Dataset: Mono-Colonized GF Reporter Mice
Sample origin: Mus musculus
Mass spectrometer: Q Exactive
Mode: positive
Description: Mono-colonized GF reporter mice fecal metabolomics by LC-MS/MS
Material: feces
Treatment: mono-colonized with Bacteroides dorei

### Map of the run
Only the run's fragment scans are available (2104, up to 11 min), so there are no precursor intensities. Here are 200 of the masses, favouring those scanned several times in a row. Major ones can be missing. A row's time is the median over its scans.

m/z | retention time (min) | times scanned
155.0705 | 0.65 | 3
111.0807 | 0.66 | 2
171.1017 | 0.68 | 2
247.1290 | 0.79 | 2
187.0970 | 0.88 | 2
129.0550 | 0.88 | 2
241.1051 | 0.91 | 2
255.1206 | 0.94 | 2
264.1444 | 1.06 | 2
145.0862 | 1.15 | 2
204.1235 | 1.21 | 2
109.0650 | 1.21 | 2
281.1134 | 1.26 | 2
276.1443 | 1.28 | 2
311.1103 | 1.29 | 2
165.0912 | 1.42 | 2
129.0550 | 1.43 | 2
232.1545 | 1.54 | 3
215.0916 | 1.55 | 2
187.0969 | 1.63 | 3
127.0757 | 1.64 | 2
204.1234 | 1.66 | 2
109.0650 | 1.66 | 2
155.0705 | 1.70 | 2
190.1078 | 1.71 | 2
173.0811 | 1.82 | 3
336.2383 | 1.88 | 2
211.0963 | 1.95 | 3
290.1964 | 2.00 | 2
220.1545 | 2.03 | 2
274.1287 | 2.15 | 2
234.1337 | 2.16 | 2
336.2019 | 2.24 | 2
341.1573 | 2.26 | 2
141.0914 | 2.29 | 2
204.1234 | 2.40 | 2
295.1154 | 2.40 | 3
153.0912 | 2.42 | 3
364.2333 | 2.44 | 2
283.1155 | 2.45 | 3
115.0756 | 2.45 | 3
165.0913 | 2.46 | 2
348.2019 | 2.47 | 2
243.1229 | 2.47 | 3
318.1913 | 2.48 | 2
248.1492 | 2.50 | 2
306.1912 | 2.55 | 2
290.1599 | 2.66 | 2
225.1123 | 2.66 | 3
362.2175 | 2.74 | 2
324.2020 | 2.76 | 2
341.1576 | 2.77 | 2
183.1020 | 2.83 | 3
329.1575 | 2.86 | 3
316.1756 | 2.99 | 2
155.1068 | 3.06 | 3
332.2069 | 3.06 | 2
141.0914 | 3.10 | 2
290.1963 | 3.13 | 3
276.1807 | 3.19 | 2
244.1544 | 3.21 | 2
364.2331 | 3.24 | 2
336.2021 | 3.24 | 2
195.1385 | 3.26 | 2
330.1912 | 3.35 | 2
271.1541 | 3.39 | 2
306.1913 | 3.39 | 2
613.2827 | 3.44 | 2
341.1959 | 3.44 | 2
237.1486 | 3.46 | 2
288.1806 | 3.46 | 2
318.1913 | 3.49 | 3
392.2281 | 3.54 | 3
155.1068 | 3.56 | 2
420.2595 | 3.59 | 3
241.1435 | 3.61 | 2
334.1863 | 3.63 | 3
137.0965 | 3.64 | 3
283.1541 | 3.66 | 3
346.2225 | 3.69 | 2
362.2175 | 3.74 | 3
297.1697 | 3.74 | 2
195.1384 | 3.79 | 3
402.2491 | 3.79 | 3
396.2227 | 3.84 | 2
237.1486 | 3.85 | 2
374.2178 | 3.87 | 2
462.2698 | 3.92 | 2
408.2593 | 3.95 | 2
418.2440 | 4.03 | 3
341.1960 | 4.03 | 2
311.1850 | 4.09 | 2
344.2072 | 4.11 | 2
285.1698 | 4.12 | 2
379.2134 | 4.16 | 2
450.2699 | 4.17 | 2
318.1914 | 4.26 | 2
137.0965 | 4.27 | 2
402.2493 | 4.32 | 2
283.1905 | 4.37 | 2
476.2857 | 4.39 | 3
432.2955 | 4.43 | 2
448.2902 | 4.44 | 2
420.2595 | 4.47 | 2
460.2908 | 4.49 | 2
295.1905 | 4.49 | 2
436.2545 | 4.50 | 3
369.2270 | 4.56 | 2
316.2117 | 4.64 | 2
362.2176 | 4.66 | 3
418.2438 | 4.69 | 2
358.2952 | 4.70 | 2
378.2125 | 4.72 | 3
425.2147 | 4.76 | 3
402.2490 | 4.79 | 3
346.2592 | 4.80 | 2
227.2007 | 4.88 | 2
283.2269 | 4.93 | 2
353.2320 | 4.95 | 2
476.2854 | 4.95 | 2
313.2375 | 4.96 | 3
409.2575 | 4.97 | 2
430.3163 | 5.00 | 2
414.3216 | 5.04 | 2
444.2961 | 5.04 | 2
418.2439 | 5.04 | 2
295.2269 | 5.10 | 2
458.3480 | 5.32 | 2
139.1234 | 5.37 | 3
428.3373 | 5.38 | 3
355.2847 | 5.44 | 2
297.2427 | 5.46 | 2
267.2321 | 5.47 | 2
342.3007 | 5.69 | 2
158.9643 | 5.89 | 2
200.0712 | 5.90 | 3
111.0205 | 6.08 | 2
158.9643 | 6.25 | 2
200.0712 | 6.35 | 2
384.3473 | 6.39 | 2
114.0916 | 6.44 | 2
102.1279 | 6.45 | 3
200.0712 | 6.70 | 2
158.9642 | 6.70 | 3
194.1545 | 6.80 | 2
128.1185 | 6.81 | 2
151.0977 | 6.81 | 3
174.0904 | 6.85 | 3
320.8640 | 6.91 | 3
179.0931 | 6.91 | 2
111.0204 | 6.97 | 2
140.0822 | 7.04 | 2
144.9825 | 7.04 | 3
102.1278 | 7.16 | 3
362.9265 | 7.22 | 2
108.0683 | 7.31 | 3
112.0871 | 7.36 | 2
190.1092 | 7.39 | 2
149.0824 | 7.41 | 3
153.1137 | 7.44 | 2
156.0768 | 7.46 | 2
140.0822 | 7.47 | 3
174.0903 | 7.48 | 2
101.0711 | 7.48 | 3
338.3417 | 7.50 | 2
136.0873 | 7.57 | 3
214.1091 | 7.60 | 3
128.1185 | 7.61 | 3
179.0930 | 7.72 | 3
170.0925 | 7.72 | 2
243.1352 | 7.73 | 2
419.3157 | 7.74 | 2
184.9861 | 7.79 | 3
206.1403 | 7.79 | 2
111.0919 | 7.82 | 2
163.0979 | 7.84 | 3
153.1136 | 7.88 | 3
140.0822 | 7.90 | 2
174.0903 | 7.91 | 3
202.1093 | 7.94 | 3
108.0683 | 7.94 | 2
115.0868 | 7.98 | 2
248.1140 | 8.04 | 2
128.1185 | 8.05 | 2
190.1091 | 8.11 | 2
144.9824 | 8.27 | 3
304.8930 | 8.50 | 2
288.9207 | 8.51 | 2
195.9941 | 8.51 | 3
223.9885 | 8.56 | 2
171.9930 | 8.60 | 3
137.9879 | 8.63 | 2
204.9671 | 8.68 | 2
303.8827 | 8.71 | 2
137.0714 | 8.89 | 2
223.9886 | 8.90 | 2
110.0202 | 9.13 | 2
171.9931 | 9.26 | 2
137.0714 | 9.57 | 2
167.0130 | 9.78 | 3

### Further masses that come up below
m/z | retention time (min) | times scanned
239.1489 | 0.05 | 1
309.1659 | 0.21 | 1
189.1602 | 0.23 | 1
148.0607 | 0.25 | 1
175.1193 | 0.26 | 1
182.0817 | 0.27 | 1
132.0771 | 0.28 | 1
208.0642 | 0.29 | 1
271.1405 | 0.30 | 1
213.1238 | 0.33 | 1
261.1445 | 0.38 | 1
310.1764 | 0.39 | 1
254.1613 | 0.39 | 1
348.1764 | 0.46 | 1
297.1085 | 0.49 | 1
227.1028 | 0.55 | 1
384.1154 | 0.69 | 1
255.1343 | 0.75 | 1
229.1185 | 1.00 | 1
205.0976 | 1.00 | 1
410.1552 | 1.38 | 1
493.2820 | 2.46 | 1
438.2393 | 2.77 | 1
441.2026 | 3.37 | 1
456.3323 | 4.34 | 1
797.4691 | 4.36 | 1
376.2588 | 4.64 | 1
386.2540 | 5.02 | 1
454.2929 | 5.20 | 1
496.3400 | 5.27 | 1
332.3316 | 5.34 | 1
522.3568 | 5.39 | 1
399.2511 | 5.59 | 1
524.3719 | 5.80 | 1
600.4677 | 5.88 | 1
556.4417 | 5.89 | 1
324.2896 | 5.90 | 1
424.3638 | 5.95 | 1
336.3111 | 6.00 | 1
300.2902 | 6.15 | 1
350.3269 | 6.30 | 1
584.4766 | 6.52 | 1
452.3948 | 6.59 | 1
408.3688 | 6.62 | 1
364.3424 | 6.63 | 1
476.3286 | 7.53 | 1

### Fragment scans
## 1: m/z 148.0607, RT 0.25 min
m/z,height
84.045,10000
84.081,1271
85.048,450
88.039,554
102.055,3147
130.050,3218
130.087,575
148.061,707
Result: Level 2: glutamic acid | C5H9NO4 | [M+H]+ | O=C(O)CCC(N)C(=O)O.
Peak formulas, by exact mass: m/z 148.061 C5H10NO4+ precursor; m/z 130.050 C5H8NO3+; m/z 102.055 C4H8NO2+; m/z 84.045 C4H6NO+

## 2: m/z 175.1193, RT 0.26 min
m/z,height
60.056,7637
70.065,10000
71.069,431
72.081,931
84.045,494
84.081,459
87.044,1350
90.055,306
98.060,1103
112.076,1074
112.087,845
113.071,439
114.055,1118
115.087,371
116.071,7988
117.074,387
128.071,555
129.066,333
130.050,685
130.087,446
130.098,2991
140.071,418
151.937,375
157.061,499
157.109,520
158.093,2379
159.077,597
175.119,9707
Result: [M+H]+ of C6H14N4O2. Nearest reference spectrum Arginine, N=C(N)NCCCC(N)C(=O)O; the fit is partial, so an isomer is as likely.
Peak formulas, by exact mass: m/z 175.119 C6H15N4O2+ precursor; m/z 158.093 C6H12N3O2+; m/z 157.109 C6H13N4O+; m/z 130.098 C5H12N3O+; m/z 116.071 C5H10NO2+; m/z 115.087 C5H11N2O+; m/z 113.071 C5H9N2O+; m/z 112.087 C5H10N3+; m/z 98.060 C5H8NO+; m/z 72.081 C4H10N+; m/z 70.065 C4H8N+

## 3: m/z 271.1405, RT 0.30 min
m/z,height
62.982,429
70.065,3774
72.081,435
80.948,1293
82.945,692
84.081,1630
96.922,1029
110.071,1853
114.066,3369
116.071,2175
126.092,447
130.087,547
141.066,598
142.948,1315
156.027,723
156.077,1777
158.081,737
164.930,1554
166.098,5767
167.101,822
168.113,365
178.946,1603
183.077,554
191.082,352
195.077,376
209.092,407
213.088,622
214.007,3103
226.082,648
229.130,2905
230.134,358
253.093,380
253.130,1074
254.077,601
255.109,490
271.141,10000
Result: [M+H]+ of C11H18N4O4; best candidate, uncertain: CC(=O)NC(CCCNc1nc(O)c(C)[nH]1)C(=O)O. Likely class: Carboxylic acids and derivatives.
Peak formulas, by exact mass: m/z 271.141 C11H19N4O4+ precursor; m/z 255.109 C10H15N4O4+; m/z 253.130 C11H17N4O3+; m/z 229.130 C9H17N4O3+; m/z 226.082 C9H12N3O4+; m/z 213.088 C9H13N2O4+; m/z 209.092 C10H13N2O3+; m/z 195.077 C9H11N2O3+; m/z 191.082 C10H11N2O2+; m/z 183.077 C8H11N2O3+; m/z 168.113 C8H14N3O+; m/z 166.098 C8H12N3O+; m/z 158.081 C7H12NO3+; m/z 156.077 C6H10N3O2+; m/z 141.066 C6H9N2O2+; m/z 130.087 C6H12NO2+; m/z 126.092 C7H12NO+; m/z 116.071 C5H10NO2+; m/z 114.066 C4H8N3O+; m/z 110.071 C5H8N3+; m/z 84.081 C5H10N+; m/z 72.081 C4H10N+; m/z 70.065 C4H8N+
Chance of each structure for C11H18N4O4 [M+H]+: CC(=O)NC(CCCNc1nc(O)c(C)[nH]1)C(=O)O: 0.55; other: 0.45

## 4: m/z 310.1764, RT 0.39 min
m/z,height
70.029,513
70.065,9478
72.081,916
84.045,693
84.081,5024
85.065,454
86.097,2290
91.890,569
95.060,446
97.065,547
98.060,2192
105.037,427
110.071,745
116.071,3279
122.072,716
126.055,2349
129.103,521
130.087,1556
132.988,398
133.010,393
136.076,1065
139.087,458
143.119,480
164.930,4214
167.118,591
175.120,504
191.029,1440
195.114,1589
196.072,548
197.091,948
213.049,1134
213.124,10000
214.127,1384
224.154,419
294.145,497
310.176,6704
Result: [M+H]+ of C15H23N3O4; probably Pro-Pro-Pro, O=C(O)C1CCCN1C(=O)C1CCCN1C(=O)C1CCCN1 or a near isomer.
Peak formulas, by exact mass: m/z 310.176 C15H24N3O4+ precursor; m/z 294.145 C14H20N3O4+; m/z 213.124 C10H17N2O3+; m/z 196.072 C8H10N3O3+; m/z 195.114 C10H15N2O2+; m/z 167.118 C9H15N2O+; m/z 143.119 C7H15N2O+; m/z 139.087 C7H11N2O+; m/z 136.076 C8H10NO+; m/z 130.087 C6H12NO2+; m/z 129.103 C6H13N2O+; m/z 126.055 C6H8NO2+; m/z 122.072 C6H8N3+; m/z 116.071 C5H10NO2+; m/z 110.071 C5H8N3+; m/z 98.060 C5H8NO+; m/z 97.065 C6H9O+; m/z 95.060 C5H7N2+; m/z 86.097 C5H12N+; m/z 85.065 C5H9O+; m/z 84.081 C5H10N+; m/z 84.045 C4H6NO+; m/z 72.081 C4H10N+; m/z 70.065 C4H8N+; m/z 70.029 C3H4NO+

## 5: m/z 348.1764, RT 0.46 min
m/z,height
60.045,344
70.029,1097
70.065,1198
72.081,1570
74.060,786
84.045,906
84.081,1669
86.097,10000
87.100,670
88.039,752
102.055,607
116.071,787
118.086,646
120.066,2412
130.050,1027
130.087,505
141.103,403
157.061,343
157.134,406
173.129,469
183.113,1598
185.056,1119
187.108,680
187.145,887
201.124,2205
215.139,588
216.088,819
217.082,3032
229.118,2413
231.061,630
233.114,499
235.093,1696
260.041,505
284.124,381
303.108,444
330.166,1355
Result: [M+H]+ of C14H25N3O7; a weak lead is Ile-Asp-Thr, CCC(C)C(N)C(=O)NC(CC(=O)O)C(=O)NC(C(=O)O)C(C)O or something close to it. Likely class: Polypeptides.
Peak formulas, by exact mass: m/z 330.166 C14H24N3O6+; m/z 235.093 C8H15N2O6+; m/z 233.114 C9H17N2O5+; m/z 231.061 C8H11N2O6+; m/z 229.118 C10H17N2O4+; m/z 217.082 C8H13N2O5+; m/z 215.139 C10H19N2O3+; m/z 201.124 C9H17N2O3+; m/z 187.145 C9H19N2O2+; m/z 187.108 C8H15N2O3+; m/z 185.056 C7H9N2O4+; m/z 183.113 C9H15N2O2+; m/z 173.129 C8H17N2O2+; m/z 157.134 C8H17N2O+; m/z 141.103 C7H13N2O+; m/z 130.087 C6H12NO2+; m/z 130.050 C5H8NO3+; m/z 120.066 C4H10NO3+; m/z 118.086 C5H12NO2+; m/z 116.071 C5H10NO2+; m/z 102.055 C4H8NO2+; m/z 88.039 C3H6NO2+; m/z 86.097 C5H12N+; m/z 84.081 C5H10N+; m/z 84.045 C4H6NO+; m/z 74.060 C3H8NO+; m/z 72.081 C4H10N+; m/z 70.065 C4H8N+; m/z 70.029 C3H4NO+
Chance of each structure for C14H25N3O7 [M+H]+: Ile-Asp-Thr, CCC(C)C(N)C(=O)NC(CC(=O)O)C(=O)NC(C(=O)O)C(C)O: 0.35; Leu-Asp-Thr, CC(C)CC(N)C(=O)NC(CC(=O)O)C(=O)NC(C(=O)O)C(C)O: 0.05; other: 0.60

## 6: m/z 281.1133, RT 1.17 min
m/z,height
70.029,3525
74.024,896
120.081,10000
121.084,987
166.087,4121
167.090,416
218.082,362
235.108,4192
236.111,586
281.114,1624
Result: [M+H]+ of C13H16N2O5; best candidate, uncertain: beta-aspartyl-phenylalanine, NC(CC(=O)NC(Cc1ccccc1)C(=O)O)C(=O)O.
Peak formulas, by exact mass: m/z 281.114 C13H17N2O5+ precursor; m/z 235.108 C12H15N2O3+; m/z 166.087 C9H12NO2+; m/z 120.081 C8H10N+; m/z 74.024 C2H4NO2+; m/z 70.029 C3H4NO+
Chance of each structure for C13H16N2O5 [M+H]+: beta-aspartyl-phenylalanine, NC(CC(=O)NC(Cc1ccccc1)C(=O)O)C(=O)O: 0.62; Asp-Phe, NC(CC(=O)O)C(=O)NC(Cc1ccccc1)C(=O)O: 0.05; other: 0.33

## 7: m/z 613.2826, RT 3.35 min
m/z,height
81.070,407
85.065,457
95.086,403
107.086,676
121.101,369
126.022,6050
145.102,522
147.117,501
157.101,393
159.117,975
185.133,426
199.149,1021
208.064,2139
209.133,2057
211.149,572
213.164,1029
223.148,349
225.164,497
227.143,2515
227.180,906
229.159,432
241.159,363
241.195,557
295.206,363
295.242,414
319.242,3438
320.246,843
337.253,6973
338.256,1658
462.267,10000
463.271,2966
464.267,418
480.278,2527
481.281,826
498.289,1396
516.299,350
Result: [M+NH4]+ of C26H45NO10S2; a weak lead is 3-Sulfocholyltaurine, CC(CCC(=O)NCCS(=O)(=O)O)C1CCC2C3C(O)CC4CC(OS(=O)(=O)O)CCC4(C)C3CC(O)C12C or something close to it.
Peak formulas, by exact mass: m/z 295.242 C22H31+; m/z 241.195 C18H25+; m/z 229.159 C16H21O+; m/z 227.180 C17H23+; m/z 227.143 C16H19O+; m/z 225.164 C17H21+; m/z 213.164 C16H21+; m/z 211.149 C16H19+; m/z 208.064 C7H14NO4S+; m/z 199.149 C15H19+; m/z 185.133 C14H17+; m/z 159.117 C12H15+; m/z 147.117 C11H15+; m/z 145.102 C11H13+; m/z 126.022 C2H8NO3S+; m/z 107.086 C8H11+; m/z 95.086 C7H11+; m/z 85.065 C5H9O+; m/z 81.070 C6H9+
Chance of each structure for C26H45NO10S2 [M+NH4]+: 3-Sulfocholyltaurine, CC(CCC(=O)NCCS(=O)(=O)O)C1CCC2C3C(O)CC4CC(OS(=O)(=O)O)CCC4(C)C3CC(O)C12C: 0.36; CC(CCC(=O)NCCS(=O)(=O)O)C1CCC2C3C(OS(=O)(=O)O)CC4CC(O)CCC4(C)C3CC(O)C12C: 0.10; other: 0.54

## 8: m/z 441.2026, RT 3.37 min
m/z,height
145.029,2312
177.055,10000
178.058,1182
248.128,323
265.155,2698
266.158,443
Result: Diferuloyl putrescine, C24H28N2O6, [M+H]+, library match (level 2). SMILES COc1cc(C=CC(=O)NCCCCNC(=O)C=Cc2ccc(O)c(OC)c2)ccc1O.
Peak formulas, by exact mass: m/z 265.155 C14H21N2O3+; m/z 248.128 C14H18NO3+; m/z 177.055 C10H9O3+ feruloyl acylium; m/z 145.029 C9H5O2+

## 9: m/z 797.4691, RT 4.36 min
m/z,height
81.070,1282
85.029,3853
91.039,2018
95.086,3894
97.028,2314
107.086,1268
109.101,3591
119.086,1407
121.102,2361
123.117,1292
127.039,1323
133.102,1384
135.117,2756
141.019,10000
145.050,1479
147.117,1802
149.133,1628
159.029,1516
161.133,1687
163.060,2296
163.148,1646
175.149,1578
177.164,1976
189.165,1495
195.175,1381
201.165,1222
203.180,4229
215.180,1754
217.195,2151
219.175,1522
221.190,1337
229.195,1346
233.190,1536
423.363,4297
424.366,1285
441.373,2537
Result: [M+H]+ of C42H68O14; a weak lead is Soyasaponin III, CC1(C)CC(O)C2(C)CCC3(C)C(=CCC4C5(C)CCC(OC6OC(C(=O)O)C(O)C(O)C6OC6OC(CO)C(O)C(O)C6O)C(C)(CO)C5CCC43C)C2C1 or something close to it.
Peak formulas, by exact mass: m/z 441.373 C30H49O2+; m/z 423.363 C30H47O+; m/z 233.190 C16H25O+; m/z 229.195 C17H25+; m/z 221.190 C15H25O+; m/z 219.175 C15H23O+; m/z 217.195 C16H25+; m/z 215.180 C16H23+; m/z 203.180 C15H23+; m/z 201.165 C15H21+; m/z 195.175 C13H23O+; m/z 189.165 C14H21+; m/z 177.164 C13H21+; m/z 175.149 C13H19+; m/z 163.148 C12H19+; m/z 163.060 C6H11O5+; m/z 161.133 C12H17+; m/z 159.029 C6H7O5+; m/z 149.133 C11H17+; m/z 147.117 C11H15+; m/z 145.050 C6H9O4+; m/z 141.019 C6H5O4+; m/z 135.117 C10H15+; m/z 133.102 C10H13+; m/z 127.039 C6H7O3+; m/z 123.117 C9H15+; m/z 119.086 C9H11+; m/z 109.101 C8H13+; m/z 107.086 C8H11+; m/z 97.028 C5H5O2+; m/z 95.086 C7H11+; m/z 91.039 C3H7O3+; m/z 85.029 C4H5O2+; m/z 81.070 C6H9+
Chance of each structure for C42H68O14 [M+H]+: Soyasaponin III, CC1(C)CC(O)C2(C)CCC3(C)C(=CCC4C5(C)CCC(OC6OC(C(=O)O)C(O)C(O)C6OC6OC(CO)C(O)C(O)C6O)C(C)(CO)C5CCC43C)C2C1: 0.29; other: 0.71

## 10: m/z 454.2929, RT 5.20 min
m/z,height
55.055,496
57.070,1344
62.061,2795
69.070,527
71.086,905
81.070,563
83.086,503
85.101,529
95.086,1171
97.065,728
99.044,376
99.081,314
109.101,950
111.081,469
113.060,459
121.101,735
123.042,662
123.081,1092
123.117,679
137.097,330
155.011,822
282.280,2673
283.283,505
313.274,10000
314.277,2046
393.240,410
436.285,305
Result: LPE 16:0, C21H44NO7P, [M+H]+; lysophosphatidylethanolamine by its class-specific fragments. Branching and the place of the chain on the backbone are not determined.
Peak formulas, by exact mass: m/z 393.240 C19H38O6P+; m/z 313.274 C19H37O3+; m/z 282.280 C18H36NO+; m/z 155.011 C3H8O5P+; m/z 123.117 C9H15+; m/z 113.060 C6H9O2+; m/z 111.081 C7H11O+; m/z 109.101 C8H13+; m/z 97.065 C6H9O+; m/z 95.086 C7H11+; m/z 85.101 C6H13+; m/z 83.086 C6H11+; m/z 81.070 C6H9+; m/z 71.086 C5H11+; m/z 69.070 C5H9+; m/z 62.061 C2H8NO+; m/z 57.070 C4H9+; m/z 55.055 C4H7+

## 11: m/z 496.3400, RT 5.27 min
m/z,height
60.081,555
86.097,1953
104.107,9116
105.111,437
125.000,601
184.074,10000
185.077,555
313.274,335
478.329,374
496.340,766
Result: LPC 16:0, C24H50NO7P, [M+H]+; lysophosphatidylcholine by its class-specific fragments.
Peak formulas, by exact mass: m/z 496.340 C24H51NO7P+ precursor; m/z 184.074 C5H15NO4P+; m/z 125.000 C2H6O4P+; m/z 104.107 C5H14NO+; m/z 86.097 C5H12N+; m/z 60.081 C3H10N+

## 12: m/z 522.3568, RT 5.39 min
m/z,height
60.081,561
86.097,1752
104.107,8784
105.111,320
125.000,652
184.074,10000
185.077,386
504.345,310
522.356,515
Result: Fragments are those of a lysophosphatidylcholine. Mass fits LPC 18:1, C26H52NO7P, as [M+H]+.
Peak formulas, by exact mass: m/z 522.356 C26H53NO7P+ precursor; m/z 184.074 C5H15NO4P+; m/z 125.000 C2H6O4P+; m/z 104.107 C5H14NO+; m/z 86.097 C5H12N+; m/z 60.081 C3H10N+

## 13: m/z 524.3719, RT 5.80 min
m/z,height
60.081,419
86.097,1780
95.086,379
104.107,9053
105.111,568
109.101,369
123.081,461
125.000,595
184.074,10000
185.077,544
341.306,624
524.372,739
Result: Level 3: LPC 18:0 | C26H54NO7P | [M+H]+.
Peak formulas, by exact mass: m/z 524.372 C26H55NO7P+ precursor; m/z 341.306 C21H41O3+; m/z 184.074 C5H15NO4P+; m/z 125.000 C2H6O4P+; m/z 104.107 C5H14NO+; m/z 86.097 C5H12N+; m/z 60.081 C3H10N+

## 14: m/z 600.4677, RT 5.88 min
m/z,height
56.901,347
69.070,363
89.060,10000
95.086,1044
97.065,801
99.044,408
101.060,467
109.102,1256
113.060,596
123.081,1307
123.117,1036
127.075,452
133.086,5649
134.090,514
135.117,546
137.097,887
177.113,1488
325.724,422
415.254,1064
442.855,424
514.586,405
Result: [M+NH4]+ of C30H62O10; probably Polidocanol, CCCCCCCCCCCCOCCOCCOCCOCCOCCOCCOCCOCCOCCO or a near isomer.
Peak formulas, by exact mass: m/z 415.254 C18H39O10+; m/z 177.113 C8H17O4+; m/z 135.117 C10H15+; m/z 133.086 C6H13O3+; m/z 127.075 C7H11O2+; m/z 123.117 C9H15+; m/z 113.060 C6H9O2+; m/z 109.102 C8H13+; m/z 101.060 C5H9O2+; m/z 99.044 C5H7O2+; m/z 97.065 C6H9O+; m/z 95.086 C7H11+; m/z 89.060 C4H9O2+

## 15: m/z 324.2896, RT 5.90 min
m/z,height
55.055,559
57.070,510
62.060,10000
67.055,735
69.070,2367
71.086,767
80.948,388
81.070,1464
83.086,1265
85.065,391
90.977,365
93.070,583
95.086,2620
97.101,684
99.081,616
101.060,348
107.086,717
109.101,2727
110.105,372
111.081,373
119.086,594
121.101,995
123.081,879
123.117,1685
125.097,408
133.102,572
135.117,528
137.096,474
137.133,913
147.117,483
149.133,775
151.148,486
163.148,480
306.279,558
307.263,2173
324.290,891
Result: [M+H]+ of NAE 18:2, C20H37NO2 (rule-based lipid annotation).
Peak formulas, by exact mass: m/z 324.290 C20H38NO2+ precursor; m/z 307.263 C20H35O2+; m/z 306.279 C20H36NO+; m/z 163.148 C12H19+; m/z 151.148 C11H19+; m/z 149.133 C11H17+; m/z 147.117 C11H15+; m/z 137.133 C10H17+; m/z 135.117 C10H15+; m/z 133.102 C10H13+; m/z 125.097 C8H13O+; m/z 123.117 C9H15+; m/z 119.086 C9H11+; m/z 109.101 C8H13+; m/z 107.086 C8H11+; m/z 99.081 C6H11O+; m/z 97.101 C7H13+; m/z 95.086 C7H11+; m/z 93.070 C7H9+; m/z 83.086 C6H11+; m/z 81.070 C6H9+; m/z 71.086 C5H11+; m/z 69.070 C5H9+; m/z 67.055 C5H7+; m/z 62.060 C2H8NO+; m/z 57.070 C4H9+; m/z 55.055 C4H7+

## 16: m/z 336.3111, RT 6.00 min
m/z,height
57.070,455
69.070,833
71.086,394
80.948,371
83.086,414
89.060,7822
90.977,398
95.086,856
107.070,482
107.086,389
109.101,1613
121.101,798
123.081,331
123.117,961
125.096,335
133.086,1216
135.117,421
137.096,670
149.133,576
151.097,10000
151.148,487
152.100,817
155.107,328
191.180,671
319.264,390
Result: [M+NH4]+ of C18H38O4; a weak lead is Triethylene Glycol Monododecyl Ether, CCCCCCCCCCCCOCCOCCOCCO or something close to it.
Peak formulas, by exact mass: m/z 151.148 C11H19+; m/z 151.097 C6H15O4+; m/z 149.133 C11H17+; m/z 135.117 C10H15+; m/z 123.117 C9H15+; m/z 109.101 C8H13+; m/z 107.070 C4H11O3+; m/z 95.086 C7H11+; m/z 83.086 C6H11+; m/z 69.070 C5H9+; m/z 57.070 C4H9+

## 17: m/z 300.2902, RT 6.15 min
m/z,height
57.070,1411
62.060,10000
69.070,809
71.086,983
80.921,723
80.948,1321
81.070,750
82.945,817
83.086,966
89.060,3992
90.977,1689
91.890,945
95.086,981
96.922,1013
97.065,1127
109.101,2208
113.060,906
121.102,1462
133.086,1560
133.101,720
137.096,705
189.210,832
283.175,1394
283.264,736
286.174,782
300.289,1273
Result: Fragments are those of a N-acylethanolamine. Mass fits NAE 16:0, C18H37NO2, as [M+H]+. The spectrum gives chain length, not branching or attachment site.
Peak formulas, by exact mass: m/z 300.289 C18H38NO2+ precursor; m/z 283.264 C18H35O2+; m/z 133.101 C10H13+; m/z 113.060 C6H9O2+; m/z 109.101 C8H13+; m/z 97.065 C6H9O+; m/z 95.086 C7H11+; m/z 83.086 C6H11+; m/z 81.070 C6H9+; m/z 71.086 C5H11+; m/z 69.070 C5H9+; m/z 62.060 C2H8NO+; m/z 57.070 C4H9+

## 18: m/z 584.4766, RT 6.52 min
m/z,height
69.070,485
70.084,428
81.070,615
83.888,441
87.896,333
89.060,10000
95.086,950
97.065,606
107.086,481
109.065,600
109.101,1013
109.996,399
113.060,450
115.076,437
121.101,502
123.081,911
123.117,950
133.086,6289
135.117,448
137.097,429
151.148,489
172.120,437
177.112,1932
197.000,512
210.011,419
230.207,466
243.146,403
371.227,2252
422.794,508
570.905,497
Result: [M+NH4]+ of C30H62O9; a weak lead is CCCCCCCCCCCCCCOCCOCCOCCOCCOCCOCCOCCOCCO or something close to it. Likely class: Organooxygen compounds.
Peak formulas, by exact mass: m/z 371.227 C16H35O9+; m/z 177.112 C8H17O4+; m/z 151.148 C11H19+; m/z 135.117 C10H15+; m/z 133.086 C6H13O3+; m/z 123.117 C9H15+; m/z 115.076 C6H11O2+; m/z 113.060 C6H9O2+; m/z 109.101 C8H13+; m/z 109.065 C7H9O+; m/z 107.086 C8H11+; m/z 97.065 C6H9O+; m/z 95.086 C7H11+; m/z 89.060 C4H9O2+; m/z 81.070 C6H9+; m/z 69.070 C5H9+

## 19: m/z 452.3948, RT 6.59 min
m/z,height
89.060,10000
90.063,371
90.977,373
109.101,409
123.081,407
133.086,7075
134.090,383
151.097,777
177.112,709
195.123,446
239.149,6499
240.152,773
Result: [M+NH4]+ of C24H50O6; probably CCCCCCCCCCCCCCOCCOCCOCCOCCOCCO or a near isomer.
Peak formulas, by exact mass: m/z 239.149 C10H23O6+; m/z 195.123 C8H19O5+; m/z 151.097 C6H15O4+; m/z 109.101 C8H13+

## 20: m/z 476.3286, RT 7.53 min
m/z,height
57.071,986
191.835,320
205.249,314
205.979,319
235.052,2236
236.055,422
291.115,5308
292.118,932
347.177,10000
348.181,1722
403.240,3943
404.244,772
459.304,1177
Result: [M+NH4]+ of C28H43O3P; best candidate, uncertain: bis(2,4-ditert-butylphenyl) hydrogen phosphite, CC(C)(C)c1ccc(OP(O)Oc2ccc(C(C)(C)C)cc2C(C)(C)C)c(C(C)(C)C)c1. Likely class: Benzene and substituted derivatives.
Peak formulas, by exact mass: m/z 459.304 C28H44O3P+; m/z 403.240 C24H36O3P+; m/z 347.177 C20H28O3P+; m/z 291.115 C16H20O3P+; m/z 235.052 C12H12O3P+; m/z 57.071 C4H9+
Chance of each structure for C28H43O3P [M+NH4]+: bis(2,4-ditert-butylphenyl) hydrogen phosphite, CC(C)(C)c1ccc(OP(O)Oc2ccc(C(C)(C)C)cc2C(C)(C)C)c(C(C)(C)C)c1: 0.58; other: 0.42

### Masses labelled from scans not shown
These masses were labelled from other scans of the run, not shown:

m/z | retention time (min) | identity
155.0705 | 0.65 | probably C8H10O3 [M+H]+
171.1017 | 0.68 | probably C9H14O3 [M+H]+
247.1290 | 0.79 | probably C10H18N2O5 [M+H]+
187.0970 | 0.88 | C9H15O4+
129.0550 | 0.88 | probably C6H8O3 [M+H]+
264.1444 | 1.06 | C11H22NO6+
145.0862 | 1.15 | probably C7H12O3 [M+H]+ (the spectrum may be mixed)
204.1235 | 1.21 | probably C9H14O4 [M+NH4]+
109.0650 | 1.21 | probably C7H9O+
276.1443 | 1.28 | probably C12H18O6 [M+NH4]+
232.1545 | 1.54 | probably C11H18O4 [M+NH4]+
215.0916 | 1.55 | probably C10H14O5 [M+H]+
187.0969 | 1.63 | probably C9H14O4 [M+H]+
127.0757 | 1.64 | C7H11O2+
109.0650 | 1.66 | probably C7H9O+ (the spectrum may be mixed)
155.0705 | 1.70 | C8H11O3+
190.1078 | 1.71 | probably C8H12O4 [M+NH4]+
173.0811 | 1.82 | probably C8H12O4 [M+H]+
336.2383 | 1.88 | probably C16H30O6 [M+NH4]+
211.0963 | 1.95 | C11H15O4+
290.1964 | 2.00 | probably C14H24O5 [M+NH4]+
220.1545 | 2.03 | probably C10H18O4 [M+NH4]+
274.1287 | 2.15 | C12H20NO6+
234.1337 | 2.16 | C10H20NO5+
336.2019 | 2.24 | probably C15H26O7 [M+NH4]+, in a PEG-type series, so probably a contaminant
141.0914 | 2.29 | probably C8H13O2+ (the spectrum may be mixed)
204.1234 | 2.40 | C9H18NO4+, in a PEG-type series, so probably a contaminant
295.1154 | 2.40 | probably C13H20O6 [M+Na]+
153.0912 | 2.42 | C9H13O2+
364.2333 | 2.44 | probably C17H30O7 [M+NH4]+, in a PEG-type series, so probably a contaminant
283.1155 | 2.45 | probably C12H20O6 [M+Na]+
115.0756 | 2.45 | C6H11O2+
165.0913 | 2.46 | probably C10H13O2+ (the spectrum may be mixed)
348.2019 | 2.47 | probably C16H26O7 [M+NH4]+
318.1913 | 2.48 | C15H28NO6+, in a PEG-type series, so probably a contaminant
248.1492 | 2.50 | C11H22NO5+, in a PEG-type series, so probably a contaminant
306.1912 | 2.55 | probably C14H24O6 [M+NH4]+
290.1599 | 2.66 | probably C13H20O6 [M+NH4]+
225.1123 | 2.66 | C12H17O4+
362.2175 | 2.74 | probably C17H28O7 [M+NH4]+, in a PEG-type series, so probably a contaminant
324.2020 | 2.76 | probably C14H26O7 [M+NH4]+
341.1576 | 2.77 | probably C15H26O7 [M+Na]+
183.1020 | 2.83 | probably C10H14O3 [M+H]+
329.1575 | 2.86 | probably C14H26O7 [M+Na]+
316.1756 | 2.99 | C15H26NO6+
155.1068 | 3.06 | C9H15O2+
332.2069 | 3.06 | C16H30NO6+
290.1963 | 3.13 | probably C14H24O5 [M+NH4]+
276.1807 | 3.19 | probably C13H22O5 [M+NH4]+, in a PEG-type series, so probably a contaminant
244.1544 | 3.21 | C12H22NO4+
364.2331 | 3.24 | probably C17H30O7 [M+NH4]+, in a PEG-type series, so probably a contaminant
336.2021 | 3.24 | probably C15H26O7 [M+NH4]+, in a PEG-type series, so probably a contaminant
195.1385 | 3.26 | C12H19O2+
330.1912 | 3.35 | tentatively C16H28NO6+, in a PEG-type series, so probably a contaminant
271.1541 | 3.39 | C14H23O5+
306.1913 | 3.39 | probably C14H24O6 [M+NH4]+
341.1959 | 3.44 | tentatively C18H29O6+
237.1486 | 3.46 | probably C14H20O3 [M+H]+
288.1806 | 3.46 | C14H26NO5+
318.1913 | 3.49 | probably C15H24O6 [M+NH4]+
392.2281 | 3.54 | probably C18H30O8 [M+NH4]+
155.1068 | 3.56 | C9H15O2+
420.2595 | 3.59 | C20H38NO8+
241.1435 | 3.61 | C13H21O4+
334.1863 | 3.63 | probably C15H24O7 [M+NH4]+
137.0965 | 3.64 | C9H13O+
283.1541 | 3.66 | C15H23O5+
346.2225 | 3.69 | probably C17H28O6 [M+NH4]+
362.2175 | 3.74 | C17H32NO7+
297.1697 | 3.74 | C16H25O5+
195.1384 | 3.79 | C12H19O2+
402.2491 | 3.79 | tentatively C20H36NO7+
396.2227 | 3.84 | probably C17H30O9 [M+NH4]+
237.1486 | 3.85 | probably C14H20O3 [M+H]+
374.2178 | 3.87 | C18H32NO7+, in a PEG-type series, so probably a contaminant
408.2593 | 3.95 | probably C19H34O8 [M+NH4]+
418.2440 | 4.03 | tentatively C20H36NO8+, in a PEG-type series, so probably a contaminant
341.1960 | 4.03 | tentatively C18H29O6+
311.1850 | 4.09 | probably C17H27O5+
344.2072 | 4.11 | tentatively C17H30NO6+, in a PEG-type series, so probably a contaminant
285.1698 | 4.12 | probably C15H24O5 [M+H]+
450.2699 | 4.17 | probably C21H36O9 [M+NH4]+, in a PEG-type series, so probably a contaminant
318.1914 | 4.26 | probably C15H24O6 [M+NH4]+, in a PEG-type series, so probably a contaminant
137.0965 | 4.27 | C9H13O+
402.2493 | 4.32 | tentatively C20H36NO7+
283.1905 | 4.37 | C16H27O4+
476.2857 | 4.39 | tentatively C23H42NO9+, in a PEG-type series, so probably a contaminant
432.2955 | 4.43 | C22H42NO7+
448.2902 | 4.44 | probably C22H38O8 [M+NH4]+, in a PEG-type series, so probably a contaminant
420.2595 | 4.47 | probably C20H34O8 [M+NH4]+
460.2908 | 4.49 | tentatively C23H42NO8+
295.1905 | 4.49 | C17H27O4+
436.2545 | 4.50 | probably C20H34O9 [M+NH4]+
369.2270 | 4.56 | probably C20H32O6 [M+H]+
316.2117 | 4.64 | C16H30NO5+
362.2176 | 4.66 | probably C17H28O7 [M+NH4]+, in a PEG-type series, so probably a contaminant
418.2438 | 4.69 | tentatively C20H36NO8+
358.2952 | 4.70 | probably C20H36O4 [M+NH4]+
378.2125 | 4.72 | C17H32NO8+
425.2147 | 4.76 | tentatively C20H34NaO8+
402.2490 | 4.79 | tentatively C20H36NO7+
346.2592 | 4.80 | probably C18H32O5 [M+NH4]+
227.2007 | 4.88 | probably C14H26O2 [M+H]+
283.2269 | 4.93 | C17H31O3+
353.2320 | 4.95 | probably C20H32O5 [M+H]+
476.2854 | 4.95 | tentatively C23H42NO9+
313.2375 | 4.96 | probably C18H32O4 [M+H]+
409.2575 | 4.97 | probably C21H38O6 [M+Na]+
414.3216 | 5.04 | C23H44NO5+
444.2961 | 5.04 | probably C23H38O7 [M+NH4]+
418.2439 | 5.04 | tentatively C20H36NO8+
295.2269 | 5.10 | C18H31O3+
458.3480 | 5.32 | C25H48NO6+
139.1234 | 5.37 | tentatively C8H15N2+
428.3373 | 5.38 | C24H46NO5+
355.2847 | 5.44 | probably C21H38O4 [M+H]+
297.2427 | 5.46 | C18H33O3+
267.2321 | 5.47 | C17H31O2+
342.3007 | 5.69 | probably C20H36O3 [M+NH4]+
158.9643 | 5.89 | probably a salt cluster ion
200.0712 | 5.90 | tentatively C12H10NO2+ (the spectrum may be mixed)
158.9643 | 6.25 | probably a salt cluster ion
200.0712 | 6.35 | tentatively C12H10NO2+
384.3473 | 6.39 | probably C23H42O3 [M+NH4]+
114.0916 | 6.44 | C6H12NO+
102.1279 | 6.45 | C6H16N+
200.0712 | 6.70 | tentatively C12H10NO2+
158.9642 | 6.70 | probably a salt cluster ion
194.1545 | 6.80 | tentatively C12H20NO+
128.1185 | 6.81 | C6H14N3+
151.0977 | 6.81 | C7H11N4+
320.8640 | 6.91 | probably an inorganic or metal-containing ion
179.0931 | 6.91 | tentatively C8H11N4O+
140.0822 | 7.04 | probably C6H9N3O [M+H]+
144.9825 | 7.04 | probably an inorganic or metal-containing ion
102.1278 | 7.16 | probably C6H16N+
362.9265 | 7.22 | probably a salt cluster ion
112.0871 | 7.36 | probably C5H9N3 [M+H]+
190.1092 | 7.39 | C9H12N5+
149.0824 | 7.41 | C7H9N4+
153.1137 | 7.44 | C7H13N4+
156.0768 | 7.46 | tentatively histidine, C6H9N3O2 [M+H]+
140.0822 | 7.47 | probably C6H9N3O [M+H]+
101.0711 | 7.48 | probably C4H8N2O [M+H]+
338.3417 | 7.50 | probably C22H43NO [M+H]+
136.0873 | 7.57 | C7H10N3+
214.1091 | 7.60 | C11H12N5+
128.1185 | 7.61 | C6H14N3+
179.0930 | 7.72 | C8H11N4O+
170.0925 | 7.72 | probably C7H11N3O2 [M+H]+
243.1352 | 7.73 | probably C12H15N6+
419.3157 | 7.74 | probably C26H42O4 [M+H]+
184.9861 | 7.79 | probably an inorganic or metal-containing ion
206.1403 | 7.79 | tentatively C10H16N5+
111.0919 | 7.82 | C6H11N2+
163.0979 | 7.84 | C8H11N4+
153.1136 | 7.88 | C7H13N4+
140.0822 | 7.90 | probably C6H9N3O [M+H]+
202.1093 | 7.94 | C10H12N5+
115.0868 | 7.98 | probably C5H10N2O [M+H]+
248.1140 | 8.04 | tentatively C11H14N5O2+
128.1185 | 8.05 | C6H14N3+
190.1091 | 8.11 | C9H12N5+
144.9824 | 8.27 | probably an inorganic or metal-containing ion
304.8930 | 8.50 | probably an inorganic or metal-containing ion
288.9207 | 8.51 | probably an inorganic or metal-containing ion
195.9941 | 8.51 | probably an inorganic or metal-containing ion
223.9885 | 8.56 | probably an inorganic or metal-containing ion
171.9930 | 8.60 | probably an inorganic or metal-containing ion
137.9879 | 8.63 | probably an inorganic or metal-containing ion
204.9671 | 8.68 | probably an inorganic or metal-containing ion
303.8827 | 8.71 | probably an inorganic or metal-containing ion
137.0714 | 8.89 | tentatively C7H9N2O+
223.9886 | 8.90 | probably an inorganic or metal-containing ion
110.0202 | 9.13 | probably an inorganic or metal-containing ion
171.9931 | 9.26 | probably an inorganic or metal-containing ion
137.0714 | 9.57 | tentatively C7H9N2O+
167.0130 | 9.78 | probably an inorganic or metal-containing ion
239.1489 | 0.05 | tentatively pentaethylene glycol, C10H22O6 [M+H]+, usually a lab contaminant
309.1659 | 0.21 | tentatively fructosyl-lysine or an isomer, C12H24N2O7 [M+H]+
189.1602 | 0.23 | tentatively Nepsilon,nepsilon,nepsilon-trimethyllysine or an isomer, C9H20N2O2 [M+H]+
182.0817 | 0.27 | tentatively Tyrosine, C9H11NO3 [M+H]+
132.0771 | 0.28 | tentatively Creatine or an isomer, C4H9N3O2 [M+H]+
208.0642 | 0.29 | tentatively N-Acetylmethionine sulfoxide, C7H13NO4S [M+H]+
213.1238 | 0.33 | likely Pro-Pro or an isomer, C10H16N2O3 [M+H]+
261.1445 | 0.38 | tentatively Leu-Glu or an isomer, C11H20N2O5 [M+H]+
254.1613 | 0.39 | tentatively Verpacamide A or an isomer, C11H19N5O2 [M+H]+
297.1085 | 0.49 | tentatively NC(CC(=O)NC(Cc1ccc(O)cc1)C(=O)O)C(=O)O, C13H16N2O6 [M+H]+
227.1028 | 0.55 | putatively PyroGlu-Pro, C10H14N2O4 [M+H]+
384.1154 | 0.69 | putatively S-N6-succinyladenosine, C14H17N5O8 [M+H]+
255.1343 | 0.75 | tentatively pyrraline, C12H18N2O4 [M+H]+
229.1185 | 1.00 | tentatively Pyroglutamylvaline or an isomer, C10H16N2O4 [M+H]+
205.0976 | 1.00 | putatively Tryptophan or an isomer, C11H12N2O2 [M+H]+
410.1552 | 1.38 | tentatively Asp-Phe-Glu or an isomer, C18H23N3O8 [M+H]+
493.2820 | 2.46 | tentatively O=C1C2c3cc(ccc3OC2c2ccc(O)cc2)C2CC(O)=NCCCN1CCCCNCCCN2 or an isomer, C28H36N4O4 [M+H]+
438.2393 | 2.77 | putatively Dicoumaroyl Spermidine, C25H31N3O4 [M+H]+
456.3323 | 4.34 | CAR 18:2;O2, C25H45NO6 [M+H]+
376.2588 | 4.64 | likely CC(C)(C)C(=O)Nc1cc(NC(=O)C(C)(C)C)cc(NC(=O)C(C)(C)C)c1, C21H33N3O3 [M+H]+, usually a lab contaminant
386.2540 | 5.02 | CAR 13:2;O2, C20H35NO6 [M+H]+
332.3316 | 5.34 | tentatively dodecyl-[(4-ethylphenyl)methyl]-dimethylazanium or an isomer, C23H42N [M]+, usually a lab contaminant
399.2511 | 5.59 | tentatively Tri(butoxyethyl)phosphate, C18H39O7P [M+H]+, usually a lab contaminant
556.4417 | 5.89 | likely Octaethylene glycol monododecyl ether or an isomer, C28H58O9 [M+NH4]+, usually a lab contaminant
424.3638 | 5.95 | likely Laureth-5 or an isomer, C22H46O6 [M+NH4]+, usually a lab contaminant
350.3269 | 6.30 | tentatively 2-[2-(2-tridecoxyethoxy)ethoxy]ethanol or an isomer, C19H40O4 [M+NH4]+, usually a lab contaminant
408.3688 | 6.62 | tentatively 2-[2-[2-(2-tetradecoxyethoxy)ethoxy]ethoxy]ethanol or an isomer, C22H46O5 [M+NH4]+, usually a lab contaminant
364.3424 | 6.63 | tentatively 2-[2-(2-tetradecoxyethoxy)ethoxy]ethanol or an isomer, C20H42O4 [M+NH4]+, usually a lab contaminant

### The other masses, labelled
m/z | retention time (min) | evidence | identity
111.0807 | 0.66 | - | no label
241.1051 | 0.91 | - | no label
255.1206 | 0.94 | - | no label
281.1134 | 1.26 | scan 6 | tentatively beta-aspartyl-phenylalanine, C13H16N2O5 [M+H]+
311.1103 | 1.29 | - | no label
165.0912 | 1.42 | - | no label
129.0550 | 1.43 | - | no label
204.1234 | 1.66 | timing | probably [M+NH4]+ of the molecule that gives 187.0969 (C9H14O4)
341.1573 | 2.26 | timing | probably [M+Na]+ of the molecule that gives 336.2019 (C15H26O7), in a PEG-type series, so probably a contaminant
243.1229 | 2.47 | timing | probably [M+H-H2O]+ of the molecule that gives 283.1155 (C12H20O6)
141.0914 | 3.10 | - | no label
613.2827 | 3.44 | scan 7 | tentatively 3-Sulfocholyltaurine or an isomer, C26H45NO10S2 [M+NH4]+
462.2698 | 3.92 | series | probably a PEG-type polymer or detergent, in a series with steps of C2H4O
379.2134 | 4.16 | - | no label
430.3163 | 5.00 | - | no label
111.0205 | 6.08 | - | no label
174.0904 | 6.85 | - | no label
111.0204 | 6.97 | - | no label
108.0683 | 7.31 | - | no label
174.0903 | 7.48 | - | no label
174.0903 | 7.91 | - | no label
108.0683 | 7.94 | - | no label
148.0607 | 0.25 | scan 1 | putatively glutamic acid, C5H9NO4 [M+H]+
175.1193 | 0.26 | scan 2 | tentatively Arginine or an isomer, C6H14N4O2 [M+H]+
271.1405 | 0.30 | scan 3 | tentatively CC(=O)NC(CCCNc1nc(O)c(C)[nH]1)C(=O)O, C11H18N4O4 [M+H]+
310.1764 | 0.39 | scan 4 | likely Pro-Pro-Pro or an isomer, C15H23N3O4 [M+H]+
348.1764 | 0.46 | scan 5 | tentatively Ile-Asp-Thr or an isomer, C14H25N3O7 [M+H]+
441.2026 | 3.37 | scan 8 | putatively Diferuloyl putrescine, C24H28N2O6 [M+H]+
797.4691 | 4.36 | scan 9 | tentatively Soyasaponin III or an isomer, C42H68O14 [M+H]+
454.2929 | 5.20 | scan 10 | LPE 16:0, C21H44NO7P [M+H]+
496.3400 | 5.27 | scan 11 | LPC 16:0, C24H50NO7P [M+H]+
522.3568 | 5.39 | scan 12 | LPC 18:1, C26H52NO7P [M+H]+
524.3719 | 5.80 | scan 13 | LPC 18:0, C26H54NO7P [M+H]+
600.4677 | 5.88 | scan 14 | likely Polidocanol or an isomer, C30H62O10 [M+NH4]+, usually a lab contaminant
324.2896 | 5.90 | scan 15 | NAE 18:2, C20H37NO2 [M+H]+
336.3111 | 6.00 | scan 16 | tentatively Triethylene Glycol Monododecyl Ether or an isomer, C18H38O4 [M+NH4]+, usually a lab contaminant
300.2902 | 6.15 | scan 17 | NAE 16:0, C18H37NO2 [M+H]+
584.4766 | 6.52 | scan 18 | tentatively CCCCCCCCCCCCCCOCCOCCOCCOCCOCCOCCOCCOCCO or an isomer, C30H62O9 [M+NH4]+, usually a lab contaminant
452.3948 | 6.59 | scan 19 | likely CCCCCCCCCCCCCCOCCOCCOCCOCCOCCO or an isomer, C24H50O6 [M+NH4]+, usually a lab contaminant
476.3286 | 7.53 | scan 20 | tentatively bis(2,4-ditert-butylphenyl) hydrogen phosphite, C28H43O3P [M+NH4]+, usually a lab contaminant

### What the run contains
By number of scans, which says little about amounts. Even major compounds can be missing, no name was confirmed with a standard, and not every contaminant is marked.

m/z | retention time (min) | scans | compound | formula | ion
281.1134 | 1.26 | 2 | tentatively beta-aspartyl-phenylalanine | C13H16N2O5 | [M+H]+
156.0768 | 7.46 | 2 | tentatively histidine | C6H9N3O2 | [M+H]+
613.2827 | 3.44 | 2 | tentatively 3-Sulfocholyltaurine or an isomer | C26H45NO10S2 | [M+NH4]+
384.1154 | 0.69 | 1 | putatively S-N6-succinyladenosine | C14H17N5O8 | [M+H]+
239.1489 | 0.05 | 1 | tentatively pentaethylene glycol, usually a lab contaminant | C10H22O6 | [M+H]+
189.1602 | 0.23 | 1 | tentatively Nepsilon,nepsilon,nepsilon-trimethyllysine or an isomer | C9H20N2O2 | [M+H]+
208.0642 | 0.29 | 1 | tentatively N-Acetylmethionine sulfoxide | C7H13NO4S | [M+H]+
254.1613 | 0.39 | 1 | tentatively Verpacamide A or an isomer | C11H19N5O2 | [M+H]+
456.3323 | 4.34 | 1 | CAR 18:2;O2 | C25H45NO6 | [M+H]+
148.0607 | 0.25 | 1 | putatively glutamic acid | C5H9NO4 | [M+H]+
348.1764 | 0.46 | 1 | tentatively Ile-Asp-Thr or an isomer | C14H25N3O7 | [M+H]+
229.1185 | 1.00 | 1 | tentatively Pyroglutamylvaline or an isomer | C10H16N2O4 | [M+H]+
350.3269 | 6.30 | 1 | tentatively 2-[2-(2-tridecoxyethoxy)ethoxy]ethanol or an isomer, usually a lab contaminant | C19H40O4 | [M+NH4]+
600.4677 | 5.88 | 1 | likely Polidocanol or an isomer, usually a lab contaminant | C30H62O10 | [M+NH4]+
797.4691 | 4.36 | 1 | tentatively Soyasaponin III or an isomer | C42H68O14 | [M+H]+
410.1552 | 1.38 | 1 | tentatively Asp-Phe-Glu or an isomer | C18H23N3O8 | [M+H]+
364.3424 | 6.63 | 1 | tentatively 2-[2-(2-tetradecoxyethoxy)ethoxy]ethanol or an isomer, usually a lab contaminant | C20H42O4 | [M+NH4]+
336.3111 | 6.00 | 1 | tentatively Triethylene Glycol Monododecyl Ether or an isomer, usually a lab contaminant | C18H38O4 | [M+NH4]+
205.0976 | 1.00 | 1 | putatively Tryptophan or an isomer | C11H12N2O2 | [M+H]+
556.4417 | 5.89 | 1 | likely Octaethylene glycol monododecyl ether or an isomer, usually a lab contaminant | C28H58O9 | [M+NH4]+
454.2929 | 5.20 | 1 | LPE 16:0 | C21H44NO7P | [M+H]+
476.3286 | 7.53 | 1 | tentatively bis(2,4-ditert-butylphenyl) hydrogen phosphite, usually a lab contaminant | C28H43O3P | [M+NH4]+
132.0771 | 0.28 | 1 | tentatively Creatine or an isomer | C4H9N3O2 | [M+H]+
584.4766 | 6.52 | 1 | tentatively CCCCCCCCCCCCCCOCCOCCOCCOCCOCCOCCOCCOCCO or an isomer, usually a lab contaminant | C30H62O9 | [M+NH4]+
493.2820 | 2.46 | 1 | tentatively O=C1C2c3cc(ccc3OC2c2ccc(O)cc2)C2CC(O)=NCCCN1CCCCNCCCN2 or an isomer | C28H36N4O4 | [M+H]+
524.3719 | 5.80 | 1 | LPC 18:0 | C26H54NO7P | [M+H]+
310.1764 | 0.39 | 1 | likely Pro-Pro-Pro or an isomer | C15H23N3O4 | [M+H]+
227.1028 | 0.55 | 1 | putatively PyroGlu-Pro | C10H14N2O4 | [M+H]+
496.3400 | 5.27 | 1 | LPC 16:0 | C24H50NO7P | [M+H]+
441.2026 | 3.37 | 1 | putatively Diferuloyl putrescine | C24H28N2O6 | [M+H]+
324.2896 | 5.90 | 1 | NAE 18:2 | C20H37NO2 | [M+H]+
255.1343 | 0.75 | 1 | tentatively pyrraline | C12H18N2O4 | [M+H]+
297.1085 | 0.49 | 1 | tentatively NC(CC(=O)NC(Cc1ccc(O)cc1)C(=O)O)C(=O)O | C13H16N2O6 | [M+H]+
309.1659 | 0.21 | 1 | tentatively fructosyl-lysine or an isomer | C12H24N2O7 | [M+H]+
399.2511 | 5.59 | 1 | tentatively Tri(butoxyethyl)phosphate, usually a lab contaminant | C18H39O7P | [M+H]+
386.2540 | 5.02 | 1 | CAR 13:2;O2 | C20H35NO6 | [M+H]+
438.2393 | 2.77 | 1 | putatively Dicoumaroyl Spermidine | C25H31N3O4 | [M+H]+
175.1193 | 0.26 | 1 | tentatively Arginine or an isomer | C6H14N4O2 | [M+H]+
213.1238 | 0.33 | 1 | likely Pro-Pro or an isomer | C10H16N2O3 | [M+H]+
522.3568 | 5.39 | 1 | LPC 18:1 | C26H52NO7P | [M+H]+
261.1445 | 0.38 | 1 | tentatively Leu-Glu or an isomer | C11H20N2O5 | [M+H]+
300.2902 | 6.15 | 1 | NAE 16:0 | C18H37NO2 | [M+H]+
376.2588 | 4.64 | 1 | likely CC(C)(C)C(=O)Nc1cc(NC(=O)C(C)(C)C)cc(NC(=O)C(C)(C)C)c1, usually a lab contaminant | C21H33N3O3 | [M+H]+
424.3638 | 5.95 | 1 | likely Laureth-5 or an isomer, usually a lab contaminant | C22H46O6 | [M+NH4]+
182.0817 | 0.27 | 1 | tentatively Tyrosine | C9H11NO3 | [M+H]+
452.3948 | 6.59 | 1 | likely CCCCCCCCCCCCCCOCCOCCOCCOCCOCCO or an isomer, usually a lab contaminant | C24H50O6 | [M+NH4]+
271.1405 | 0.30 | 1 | tentatively CC(=O)NC(CCCNc1nc(O)c(C)[nH]1)C(=O)O | C11H18N4O4 | [M+H]+
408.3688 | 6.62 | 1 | tentatively 2-[2-[2-(2-tetradecoxyethoxy)ethoxy]ethoxy]ethanol or an isomer, usually a lab contaminant | C22H46O5 | [M+NH4]+
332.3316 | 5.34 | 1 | tentatively dodecyl-[(4-ethylphenyl)methyl]-dimethylazanium or an isomer, usually a lab contaminant | C23H42N | [M]+